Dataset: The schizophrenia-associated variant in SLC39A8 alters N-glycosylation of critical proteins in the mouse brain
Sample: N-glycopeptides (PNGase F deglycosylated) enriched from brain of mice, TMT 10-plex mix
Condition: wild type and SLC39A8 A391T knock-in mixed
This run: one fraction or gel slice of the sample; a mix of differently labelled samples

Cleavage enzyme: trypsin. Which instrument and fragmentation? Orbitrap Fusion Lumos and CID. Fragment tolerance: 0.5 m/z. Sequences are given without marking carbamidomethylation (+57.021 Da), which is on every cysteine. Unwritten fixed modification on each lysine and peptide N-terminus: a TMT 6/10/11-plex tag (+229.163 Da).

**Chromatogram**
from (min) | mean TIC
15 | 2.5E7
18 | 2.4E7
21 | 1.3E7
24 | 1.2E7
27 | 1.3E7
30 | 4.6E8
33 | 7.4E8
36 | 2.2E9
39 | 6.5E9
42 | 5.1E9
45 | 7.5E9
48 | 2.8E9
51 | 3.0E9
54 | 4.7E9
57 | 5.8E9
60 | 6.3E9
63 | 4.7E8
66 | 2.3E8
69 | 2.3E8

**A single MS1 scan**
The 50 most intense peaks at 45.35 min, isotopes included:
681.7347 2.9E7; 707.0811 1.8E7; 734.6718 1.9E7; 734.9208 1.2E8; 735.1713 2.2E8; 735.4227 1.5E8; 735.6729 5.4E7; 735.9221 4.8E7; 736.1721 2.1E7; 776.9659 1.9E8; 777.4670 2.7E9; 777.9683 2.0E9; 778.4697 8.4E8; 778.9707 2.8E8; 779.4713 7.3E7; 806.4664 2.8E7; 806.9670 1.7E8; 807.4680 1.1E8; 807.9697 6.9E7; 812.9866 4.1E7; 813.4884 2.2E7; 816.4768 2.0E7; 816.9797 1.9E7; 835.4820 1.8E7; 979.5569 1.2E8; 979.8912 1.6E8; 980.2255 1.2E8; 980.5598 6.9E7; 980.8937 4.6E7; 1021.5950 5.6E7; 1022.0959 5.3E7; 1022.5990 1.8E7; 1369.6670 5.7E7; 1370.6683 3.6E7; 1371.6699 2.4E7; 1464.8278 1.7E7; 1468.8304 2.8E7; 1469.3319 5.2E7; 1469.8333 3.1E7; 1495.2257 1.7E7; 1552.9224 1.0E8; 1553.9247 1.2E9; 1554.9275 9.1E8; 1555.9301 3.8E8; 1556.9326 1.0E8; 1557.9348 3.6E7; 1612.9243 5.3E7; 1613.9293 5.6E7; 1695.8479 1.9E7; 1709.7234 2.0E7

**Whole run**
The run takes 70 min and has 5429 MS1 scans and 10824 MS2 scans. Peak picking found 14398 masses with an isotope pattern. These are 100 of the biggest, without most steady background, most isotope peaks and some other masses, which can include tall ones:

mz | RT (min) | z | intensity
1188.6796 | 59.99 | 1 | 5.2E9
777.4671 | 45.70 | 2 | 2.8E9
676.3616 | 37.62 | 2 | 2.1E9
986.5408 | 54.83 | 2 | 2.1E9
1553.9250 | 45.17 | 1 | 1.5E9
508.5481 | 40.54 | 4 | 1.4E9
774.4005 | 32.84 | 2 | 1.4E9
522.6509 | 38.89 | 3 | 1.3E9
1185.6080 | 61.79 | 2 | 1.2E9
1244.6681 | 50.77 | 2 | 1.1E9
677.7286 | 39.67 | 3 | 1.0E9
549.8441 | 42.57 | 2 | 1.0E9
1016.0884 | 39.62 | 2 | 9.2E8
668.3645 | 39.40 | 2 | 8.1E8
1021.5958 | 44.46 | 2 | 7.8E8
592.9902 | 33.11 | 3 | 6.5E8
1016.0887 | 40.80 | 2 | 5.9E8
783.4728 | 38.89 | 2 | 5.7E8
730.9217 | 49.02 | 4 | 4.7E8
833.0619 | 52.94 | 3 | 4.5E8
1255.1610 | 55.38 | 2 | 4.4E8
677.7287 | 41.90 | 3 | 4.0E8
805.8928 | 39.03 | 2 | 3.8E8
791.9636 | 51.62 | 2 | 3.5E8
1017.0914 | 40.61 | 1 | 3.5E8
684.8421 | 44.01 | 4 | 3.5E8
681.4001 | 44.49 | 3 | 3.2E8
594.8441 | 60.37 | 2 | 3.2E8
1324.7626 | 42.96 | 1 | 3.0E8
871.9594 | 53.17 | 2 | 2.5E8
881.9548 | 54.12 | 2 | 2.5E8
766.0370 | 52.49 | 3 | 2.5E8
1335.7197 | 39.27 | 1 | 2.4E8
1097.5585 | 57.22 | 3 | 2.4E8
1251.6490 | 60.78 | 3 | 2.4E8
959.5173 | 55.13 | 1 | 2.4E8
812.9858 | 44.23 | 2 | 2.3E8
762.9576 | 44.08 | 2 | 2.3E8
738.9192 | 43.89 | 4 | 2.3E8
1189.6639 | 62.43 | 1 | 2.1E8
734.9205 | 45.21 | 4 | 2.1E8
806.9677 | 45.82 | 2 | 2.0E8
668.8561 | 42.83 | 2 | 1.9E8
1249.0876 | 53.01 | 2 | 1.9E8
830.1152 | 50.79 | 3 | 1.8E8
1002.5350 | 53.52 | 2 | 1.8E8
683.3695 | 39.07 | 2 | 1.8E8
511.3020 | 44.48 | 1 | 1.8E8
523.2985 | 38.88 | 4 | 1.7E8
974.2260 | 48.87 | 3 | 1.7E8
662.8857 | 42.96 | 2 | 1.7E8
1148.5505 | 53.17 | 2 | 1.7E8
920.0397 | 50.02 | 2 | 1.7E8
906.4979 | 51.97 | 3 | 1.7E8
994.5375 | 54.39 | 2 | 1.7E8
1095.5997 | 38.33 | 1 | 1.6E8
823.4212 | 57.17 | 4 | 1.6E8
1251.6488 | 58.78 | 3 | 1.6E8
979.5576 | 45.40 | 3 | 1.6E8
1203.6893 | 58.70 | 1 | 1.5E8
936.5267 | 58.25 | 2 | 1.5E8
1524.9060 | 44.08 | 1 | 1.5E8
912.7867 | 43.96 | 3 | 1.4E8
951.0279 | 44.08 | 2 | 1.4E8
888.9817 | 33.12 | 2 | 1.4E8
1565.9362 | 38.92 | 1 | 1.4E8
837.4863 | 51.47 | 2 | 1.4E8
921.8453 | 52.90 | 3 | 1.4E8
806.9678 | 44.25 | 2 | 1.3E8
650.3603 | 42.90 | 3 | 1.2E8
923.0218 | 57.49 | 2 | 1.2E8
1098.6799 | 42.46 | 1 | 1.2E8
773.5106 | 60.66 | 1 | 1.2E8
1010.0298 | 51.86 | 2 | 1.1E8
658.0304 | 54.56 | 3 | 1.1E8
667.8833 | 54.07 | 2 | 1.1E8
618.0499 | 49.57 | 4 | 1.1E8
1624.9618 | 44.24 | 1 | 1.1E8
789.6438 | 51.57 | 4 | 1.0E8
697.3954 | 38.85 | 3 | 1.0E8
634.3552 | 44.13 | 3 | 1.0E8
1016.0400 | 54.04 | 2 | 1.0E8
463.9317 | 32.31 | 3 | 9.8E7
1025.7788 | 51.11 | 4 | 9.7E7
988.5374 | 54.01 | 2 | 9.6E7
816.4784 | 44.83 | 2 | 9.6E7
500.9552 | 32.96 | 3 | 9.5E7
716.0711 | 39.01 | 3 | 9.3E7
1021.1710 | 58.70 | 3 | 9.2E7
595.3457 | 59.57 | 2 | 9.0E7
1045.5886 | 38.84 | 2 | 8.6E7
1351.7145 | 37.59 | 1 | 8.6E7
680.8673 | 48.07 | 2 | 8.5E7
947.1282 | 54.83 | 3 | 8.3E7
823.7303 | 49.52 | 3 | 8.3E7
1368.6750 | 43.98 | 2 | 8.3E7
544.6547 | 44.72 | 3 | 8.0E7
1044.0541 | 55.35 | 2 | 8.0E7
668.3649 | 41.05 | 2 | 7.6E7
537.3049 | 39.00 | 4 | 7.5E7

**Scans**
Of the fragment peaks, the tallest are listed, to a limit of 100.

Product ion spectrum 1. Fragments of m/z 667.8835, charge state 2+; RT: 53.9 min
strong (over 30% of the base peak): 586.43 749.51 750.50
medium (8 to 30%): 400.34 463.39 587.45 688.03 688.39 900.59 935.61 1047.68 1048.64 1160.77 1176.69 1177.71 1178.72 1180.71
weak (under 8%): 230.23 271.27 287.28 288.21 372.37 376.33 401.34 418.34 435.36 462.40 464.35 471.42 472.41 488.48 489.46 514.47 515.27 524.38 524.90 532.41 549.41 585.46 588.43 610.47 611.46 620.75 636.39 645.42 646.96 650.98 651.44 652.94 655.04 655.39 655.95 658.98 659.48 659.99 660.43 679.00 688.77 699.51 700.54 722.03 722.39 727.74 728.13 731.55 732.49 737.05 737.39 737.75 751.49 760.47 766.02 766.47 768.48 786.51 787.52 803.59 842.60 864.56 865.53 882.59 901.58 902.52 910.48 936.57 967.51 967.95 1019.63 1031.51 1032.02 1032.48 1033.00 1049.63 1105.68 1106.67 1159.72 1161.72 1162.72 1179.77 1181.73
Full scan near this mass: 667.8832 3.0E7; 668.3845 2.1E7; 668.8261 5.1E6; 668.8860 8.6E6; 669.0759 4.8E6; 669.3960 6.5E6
Candidates, best first:
#1 GIAN(+0.98)LSNFIR (prob. 99%)
Annotated peaks: {"y5": 636.39, "y6": 749.51, "y7": 864.56, "y8": 935.61, "y9": 1048.64, "y9^2": 524.90, "b1": 287.28, "b2": 400.34, "b3": 471.42, "b4": 586.43, "b5": 699.51, "b6": 786.51, "b7": 900.59, "b8": 1047.68, "b9": 1160.77, "y3-NH3": 418.34, "y6-H2O": 731.55, "a2": 372.37, "parent-H2O^2": 658.98, "b2 M+1": 401.34, "b3 M+1": 472.41, "b4 M+1": 587.45, "b5 M+1": 700.54, "y6 M+1": 750.50, "b6 M+1": 787.52, "y7 M+1": 865.53, "b7 M+1": 901.58, "y8 M+1": 936.57, "y9 M+1": 1049.63, "b9 M+1": 1161.72}

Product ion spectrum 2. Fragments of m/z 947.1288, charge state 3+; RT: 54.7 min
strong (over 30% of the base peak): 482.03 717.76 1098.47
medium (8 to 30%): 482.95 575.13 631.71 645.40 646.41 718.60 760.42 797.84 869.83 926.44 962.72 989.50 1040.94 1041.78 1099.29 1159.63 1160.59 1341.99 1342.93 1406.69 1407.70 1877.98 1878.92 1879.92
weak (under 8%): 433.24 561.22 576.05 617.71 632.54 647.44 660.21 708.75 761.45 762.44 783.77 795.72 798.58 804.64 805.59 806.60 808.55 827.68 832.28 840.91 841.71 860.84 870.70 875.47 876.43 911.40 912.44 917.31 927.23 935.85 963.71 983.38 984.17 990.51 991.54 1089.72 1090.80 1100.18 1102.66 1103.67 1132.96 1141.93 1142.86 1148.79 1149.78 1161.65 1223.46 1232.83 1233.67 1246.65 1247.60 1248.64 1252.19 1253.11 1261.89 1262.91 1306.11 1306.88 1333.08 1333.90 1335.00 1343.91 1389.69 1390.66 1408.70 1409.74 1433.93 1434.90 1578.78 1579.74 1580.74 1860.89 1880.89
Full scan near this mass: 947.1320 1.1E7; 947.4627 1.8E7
Candidates, best first:
#1 FKLDWLGN(+0.98)CSGLNDDSYGYR (prob. 98%)
Annotated peaks: {"y5": 645.40, "y6": 760.42, "y7": 875.47, "y8": 989.50, "y9": 1102.66, "y10": 1159.63, "y11": 1246.65, "y12": 1406.69, "y14": 1578.78, "y16": 1877.98, "b4": 962.72, "b4^2": 482.03, "b5": 1148.79, "b5^2": 575.13, "b6": 1261.89, "b6^2": 631.71, "b8": 1433.93, "b8^2": 717.76, "b9^2": 797.84, "b11^2": 869.83, "b12^2": 926.44, "b14^2": 1040.94, "b15^2": 1098.47, "y16-NH3": 1860.89, "y5 M+1": 646.41, "y7 M+1": 876.43, "b4 M+1": 963.71, "y8 M+1": 990.51, "y9 M+1": 1103.67, "y12 M+1": 1407.70, "y14 M+1": 1579.74}

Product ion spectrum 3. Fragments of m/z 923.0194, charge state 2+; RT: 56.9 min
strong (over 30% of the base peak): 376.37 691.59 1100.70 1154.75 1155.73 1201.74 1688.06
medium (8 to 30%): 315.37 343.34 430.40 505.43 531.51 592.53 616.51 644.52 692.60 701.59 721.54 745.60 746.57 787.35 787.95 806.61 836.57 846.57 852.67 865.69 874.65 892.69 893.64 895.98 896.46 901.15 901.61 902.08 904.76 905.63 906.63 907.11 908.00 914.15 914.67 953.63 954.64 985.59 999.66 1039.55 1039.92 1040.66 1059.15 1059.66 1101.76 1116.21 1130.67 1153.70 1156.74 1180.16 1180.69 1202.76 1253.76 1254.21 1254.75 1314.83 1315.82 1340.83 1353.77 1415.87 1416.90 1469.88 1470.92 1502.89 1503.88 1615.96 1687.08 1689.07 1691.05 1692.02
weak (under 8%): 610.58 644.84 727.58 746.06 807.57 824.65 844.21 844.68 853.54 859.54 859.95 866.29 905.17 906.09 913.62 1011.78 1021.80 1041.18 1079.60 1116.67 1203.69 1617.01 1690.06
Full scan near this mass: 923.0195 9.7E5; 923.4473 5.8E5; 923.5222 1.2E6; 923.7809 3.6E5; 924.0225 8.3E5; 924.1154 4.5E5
Candidates, best first:
#1 ISTLTFFN(+0.98)VSEK (prob. 99%)
Annotated peaks: {"y1": 376.37, "y2": 505.43, "y3": 592.53, "y4": 691.59, "y5": 806.61, "y6": 953.63, "y7": 1100.70, "y8": 1201.74, "y9": 1314.83, "y10": 1415.87, "y11": 1502.89, "b1": 343.34, "b2": 430.40, "b3": 531.51, "b4": 644.52, "b5": 745.60, "b6": 892.69, "b8": 1154.75, "b9": 1253.76, "b10": 1340.83, "b11": 1469.88, "b5-H2O": 727.58, "b6-H2O": 874.65, "b7-H2O": 1021.80, "a1": 315.37, "a4": 616.51, "a7": 1011.78, "parent-H2O^2": 914.15, "y4 M+1": 692.60, "y5 M+1": 807.57, "b6 M+1": 893.64, "y6 M+1": 954.64, "y7 M+1": 1101.76, "b8 M+1": 1155.73, "y8 M+1": 1202.76, "y9 M+1": 1315.82, "y10 M+1": 1416.90, "b11 M+1": 1470.92, "y11 M+1": 1503.88}

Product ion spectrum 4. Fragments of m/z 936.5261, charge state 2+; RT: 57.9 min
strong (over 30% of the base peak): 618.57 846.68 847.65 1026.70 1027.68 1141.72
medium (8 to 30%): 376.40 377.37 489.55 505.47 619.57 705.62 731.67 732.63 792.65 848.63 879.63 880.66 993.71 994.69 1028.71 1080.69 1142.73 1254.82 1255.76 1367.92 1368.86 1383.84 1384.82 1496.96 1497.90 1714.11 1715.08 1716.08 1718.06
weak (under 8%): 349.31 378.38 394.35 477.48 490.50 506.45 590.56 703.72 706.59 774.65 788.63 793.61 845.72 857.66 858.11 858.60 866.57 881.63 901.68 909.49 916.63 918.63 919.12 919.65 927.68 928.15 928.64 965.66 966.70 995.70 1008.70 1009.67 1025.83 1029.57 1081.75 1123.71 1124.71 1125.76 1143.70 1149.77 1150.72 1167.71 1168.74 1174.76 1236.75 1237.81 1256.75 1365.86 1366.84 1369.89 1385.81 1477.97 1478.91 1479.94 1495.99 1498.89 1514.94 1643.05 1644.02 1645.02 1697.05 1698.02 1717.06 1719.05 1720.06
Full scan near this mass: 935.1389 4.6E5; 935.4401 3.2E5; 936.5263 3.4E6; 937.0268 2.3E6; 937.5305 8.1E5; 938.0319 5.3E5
Candidates, best first:
#1 FQLLN(+0.98)FSSSELK (prob. 99%)
Annotated peaks: {"y1": 376.40, "y2": 489.55, "y4": 705.62, "y5": 792.65, "y6": 879.63, "y7": 1026.70, "y8": 1141.72, "y10": 1367.92, "y11": 1495.99, "b1": 377.37, "b2": 505.47, "b4": 731.67, "b5": 846.68, "b6": 993.71, "b7": 1080.69, "b8": 1167.71, "b10": 1383.84, "b11": 1496.96, "y5-H2O": 774.65, "y7-H2O": 1008.70, "y8-H2O": 1123.71, "y11-H2O": 1477.97, "b8-H2O": 1149.77, "b10-H2O": 1365.86, "b10-NH3": 1366.84, "a1": 349.31, "a2": 477.48, "a3": 590.56, "a4": 703.72, "y3 or b3": 618.57, "y9 or b9": 1254.82, "parent-H2O^2": 927.68, "b1 M+1": 378.38, "y2 M+1": 490.50, "b2 M+1": 506.45, "y4 M+1": 706.59, "b4 M+1": 732.63, "y5 M+1": 793.61, "b5 M+1": 847.65, "y6 M+1": 880.66, "b6 M+1": 994.69, "y7 M+1": 1027.68, "b7 M+1": 1081.75, "y8 M+1": 1142.73, "b8 M+1": 1168.74, "y10 M+1": 1368.86, "b10 M+1": 1384.82, "b11 M+1": 1497.90}

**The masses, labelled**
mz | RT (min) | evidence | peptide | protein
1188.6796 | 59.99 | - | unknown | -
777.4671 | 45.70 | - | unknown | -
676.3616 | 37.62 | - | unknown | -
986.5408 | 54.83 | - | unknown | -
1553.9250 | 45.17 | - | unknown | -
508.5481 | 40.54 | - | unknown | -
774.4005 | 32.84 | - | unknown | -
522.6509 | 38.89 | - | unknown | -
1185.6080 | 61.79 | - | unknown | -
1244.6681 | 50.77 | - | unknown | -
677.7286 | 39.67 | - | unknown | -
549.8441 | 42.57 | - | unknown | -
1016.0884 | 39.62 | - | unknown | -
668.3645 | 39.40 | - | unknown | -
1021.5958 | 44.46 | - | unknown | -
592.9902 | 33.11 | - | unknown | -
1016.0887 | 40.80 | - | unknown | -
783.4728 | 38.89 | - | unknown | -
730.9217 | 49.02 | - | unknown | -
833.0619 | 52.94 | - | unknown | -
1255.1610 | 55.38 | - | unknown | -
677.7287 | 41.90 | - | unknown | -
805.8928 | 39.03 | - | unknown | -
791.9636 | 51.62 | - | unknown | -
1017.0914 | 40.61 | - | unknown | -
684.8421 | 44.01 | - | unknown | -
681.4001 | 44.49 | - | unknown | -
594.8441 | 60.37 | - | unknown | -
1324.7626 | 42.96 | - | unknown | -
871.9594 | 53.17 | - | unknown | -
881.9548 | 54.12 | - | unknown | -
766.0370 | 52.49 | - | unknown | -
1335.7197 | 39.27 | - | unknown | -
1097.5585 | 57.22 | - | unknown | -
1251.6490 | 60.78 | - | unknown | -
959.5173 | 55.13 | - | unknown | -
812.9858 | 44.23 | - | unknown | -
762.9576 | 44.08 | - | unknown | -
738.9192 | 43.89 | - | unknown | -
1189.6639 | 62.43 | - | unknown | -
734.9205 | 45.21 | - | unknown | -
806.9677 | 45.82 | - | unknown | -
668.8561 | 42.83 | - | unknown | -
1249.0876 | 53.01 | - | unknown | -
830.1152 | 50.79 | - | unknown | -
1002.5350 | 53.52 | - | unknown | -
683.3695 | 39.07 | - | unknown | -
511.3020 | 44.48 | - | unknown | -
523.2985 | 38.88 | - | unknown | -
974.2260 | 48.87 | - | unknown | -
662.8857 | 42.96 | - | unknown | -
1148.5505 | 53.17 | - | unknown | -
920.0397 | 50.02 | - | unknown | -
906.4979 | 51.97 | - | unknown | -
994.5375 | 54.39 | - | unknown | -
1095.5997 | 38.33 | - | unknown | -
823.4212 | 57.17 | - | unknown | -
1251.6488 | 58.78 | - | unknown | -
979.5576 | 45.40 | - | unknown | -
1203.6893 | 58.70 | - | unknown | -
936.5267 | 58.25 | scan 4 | FQLLN(+0.98)FSSSELK | Cadm1
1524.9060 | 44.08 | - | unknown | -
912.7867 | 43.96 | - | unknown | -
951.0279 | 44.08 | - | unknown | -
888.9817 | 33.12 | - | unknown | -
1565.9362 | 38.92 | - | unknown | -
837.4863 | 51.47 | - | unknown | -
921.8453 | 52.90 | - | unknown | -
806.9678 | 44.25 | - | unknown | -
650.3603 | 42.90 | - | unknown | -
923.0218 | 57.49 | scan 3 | ISTLTFFN(+0.98)VSEK | Opcml
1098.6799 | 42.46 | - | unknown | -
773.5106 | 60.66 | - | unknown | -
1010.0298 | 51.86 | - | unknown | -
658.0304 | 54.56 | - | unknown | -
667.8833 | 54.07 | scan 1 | GIAN(+0.98)LSNFIR | Sirpa
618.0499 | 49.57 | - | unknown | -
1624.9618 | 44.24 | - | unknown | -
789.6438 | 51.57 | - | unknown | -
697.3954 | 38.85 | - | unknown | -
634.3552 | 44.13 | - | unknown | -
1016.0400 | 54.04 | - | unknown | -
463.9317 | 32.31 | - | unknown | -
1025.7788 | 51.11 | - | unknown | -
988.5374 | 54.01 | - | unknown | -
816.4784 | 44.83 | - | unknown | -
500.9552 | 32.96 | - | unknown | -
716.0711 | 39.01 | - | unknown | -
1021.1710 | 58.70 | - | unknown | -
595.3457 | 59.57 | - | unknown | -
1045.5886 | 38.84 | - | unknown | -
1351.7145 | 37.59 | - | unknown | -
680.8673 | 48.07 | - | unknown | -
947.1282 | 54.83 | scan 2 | FKLDWLGN(+0.98)CSGLNDDSYGYR | Atp1b1
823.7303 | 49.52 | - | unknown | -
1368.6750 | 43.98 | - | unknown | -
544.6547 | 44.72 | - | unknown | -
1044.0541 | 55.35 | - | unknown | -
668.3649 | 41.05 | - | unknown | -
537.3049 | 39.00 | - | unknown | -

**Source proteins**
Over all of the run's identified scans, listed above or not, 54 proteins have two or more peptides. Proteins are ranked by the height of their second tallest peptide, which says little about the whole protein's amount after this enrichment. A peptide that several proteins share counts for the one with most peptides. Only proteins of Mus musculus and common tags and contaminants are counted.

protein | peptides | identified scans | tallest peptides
Opioid binding protein/cell adhesion molecule-like (Opcml, G5E8G3) | 2 | 8 | 1.2E8 4.0E7
Synaptic vesicle glycoprotein 2A (Sv2a, Q9JIS5) | 2 | 21 | 6.9E7 3.2E7
Sodium/potassium-transporting ATPase subunit beta-2 (Atp1b2, P14231) | 3 | 11 | 1.4E7 1.4E7 3.7E5
Sodium/potassium-transporting ATPase subunit beta-1 (Atp1b1, P14094) | 4 | 15 | 8.3E7 1.3E7 5.4E6
Neurocan core protein (Ncan, P55066) | 2 | 4 | 3.3E7 1.1E7
Leukocyte surface antigen CD47 (Cd47, Q61735) | 2 | 3 | 3.3E7 8.0E6
Sodium/potassium-transporting ATPase subunit alpha-3 (Atp1a3, Q6PIC6) | 4 | 6 | 8.5E6 7.7E6 6.0E6
Synaptic vesicle glycoprotein 2B (Sv2b, Q8BG39) | 2 | 10 | 1.5E7 6.4E6
Neural cell adhesion molecule L1 (L1cam, P11627) | 4 | 11 | 8.7E6 6.1E6 4.4E6
Tubulin beta-4A chain (Tubb4a, Q9D6F9) (or a close relative) | 4 | 7 | 1.9E7 5.2E6 4.2E6
Prolow-density lipoprotein receptor-related protein 1 (Lrp1, Q91ZX7) | 2 | 4 | 6.7E6 5.0E6
Intercellular adhesion molecule 5 (Icam5, Q60625) | 3 | 6 | 5.2E6 4.6E6 1.6E6
Visinin-like protein 1 (Vsnl1, P62761) | 2 | 3 | 5.6E6 4.6E6
Myelin-associated glycoprotein (Mag, P20917) | 3 | 9 | 2.0E7 4.1E6 0
Cell adhesion molecule 1 (Cadm1, Q8R5M8) | 2 | 4 | 1.5E8 4.1E6
Tubulin alpha-1A chain (Tuba1a, P68369) (or a close relative) | 7 | 11 | 3.6E6 3.4E6 2.6E6
Tyrosine-protein phosphatase non-receptor type substrate 1 (Sirpa, P97797) | 2 | 5 | 1.1E8 3.0E6
Teneurin-4 (Tenm4, Q3UHK6) | 2 | 3 | 9.2E6 2.8E6
Excitatory amino acid transporter 2 (Slc1a2, P43006) | 3 | 4 | 2.0E7 2.2E6 1.6E6
V-type proton ATPase subunit B, brain isoform (Atp6v1b2, P62814) | 4 | 5 | 1.7E6 1.7E6 4.0E5
Actin, cytoplasmic 2 (Actg1, P63260) (or a close relative) | 2 | 7 | 1.9E6 1.5E6
Disintegrin and metalloproteinase domain-containing protein 22 (Adam22, Q9R1V6) | 2 | 3 | 7.8E6 1.3E6
Sodium-dependent neutral amino acid transporter SLC6A17 (Slc6a17, Q8BJI1) | 2 | 7 | 1.4E7 1.2E6
Neurofascin (Nfasc, A0A087WPX3) | 2 | 3 | 2.1E6 1.2E6
Contactin-1 (Cntn1, P12960) | 2 | 4 | 1.2E7 9.3E5
Malate dehydrogenase, cytoplasmic (Mdh1, P14152) | 2 | 7 | 1.3E6 8.3E5
ADP/ATP translocase 1 (Slc25a4, P48962) (or a close relative) | 2 | 3 | 2.8E6 6.9E5
Beta-globin (Hbb-bs, A8DUK4) | 2 | 3 | 4.3E6 6.9E5
ADP-ribosylation factor 1 (Arf1, P84078) | 3 | 7 | 1.2E6 5.3E5 0
Keratin, type I cytoskeletal 9 (KRT9, P35527, Homo sapiens), a common contaminant | 4 | 5 | 7.5E5 4.6E5 2.5E5
Rab GDP dissociation inhibitor alpha (Gdi1, P50396) | 3 | 7 | 6.8E6 4.5E5 2.9E5
Glycerophosphocholine cholinephosphodiesterase ENPP6 (Enpp6, Q8BGN3) | 2 | 3 | 2.4E6 4.3E5
Clathrin heavy chain 1 (Cltc, Q68FD5) | 6 | 12 | 4.4E5 3.1E5 2.5E5
Glutamate receptor 2 (Gria2, P23819) | 2 | 3 | 1.1E7 2.7E5
Elongation factor 2 (Eef2, P58252) | 2 | 4 | 3.9E5 2.6E5
Heat shock cognate 71 kDa protein (Hspa8, P63017) | 2 | 2 | 1.6E6 2.6E5
Non-selective voltage-gated ion channel VDAC1 (Vdac1, Q60932) | 2 | 3 | 3.6E6 2.4E5
AP-2 complex subunit beta (Ap2b1, Q9DBG3) | 2 | 3 | 3.5E5 2.4E5
Plasma membrane calcium-transporting ATPase 2 (Atp2b2, Q9R0K7) | 2 | 3 | 3.6E5 2.0E5
Glutathione S-transferase Mu 5 (Gstm5, P48774) | 2 | 3 | 2.3E5 1.9E5
ATP synthase F(1) complex catalytic subunit beta, mitochondrial (Atp5f1b, P56480) | 2 | 2 | 1.9E5 1.3E5
Neural cell adhesion molecule 1 (Ncam1, P13595) | 2 | 6 | 6.5E6 0
Tenascin-R (Tnr, Q8BYI9) | 2 | 5 | 7.3E5 0
Neuroplastin (Nptn, P97300) | 2 | 4 | 1.8E6 0
NAD-dependent protein deacetylase sirtuin-2 (Sirt2, Q8VDQ8) | 2 | 4 | 6.8E5 0
Synapsin-1 (Syn1, O88935) | 2 | 3 | 7.1E5 0
Aconitate hydratase, mitochondrial (Aco2, Q99KI0) | 2 | 3 | 3.3E5 0
Voltage-dependent calcium channel subunit alpha-2/delta-3 (Cacna2d3, Q9Z1L5) | 2 | 3 | 2.0E6 0
Glycerophosphodiester phosphodiesterase 1 (Gde1, Q9JL56) | 2 | 3 | 2.9E6 0
ATP synthase F(1) complex subunit alpha, mitochondrial (Atp5f1a, Q03265) | 2 | 3 | 6.0E6 0
Creatine kinase B-type (Ckb, Q04447) | 2 | 2 | 2.4E5 0
Neurocalcin-delta (Ncald, Q91X97) | 2 | 2 | 5.0E6 0
Ceramide synthase 2 (Cers2, Q924Z4) | 2 | 2 | 5.7E5 0
Alpha-enolase (Eno1, P17182) | 2 | 2 | 0 0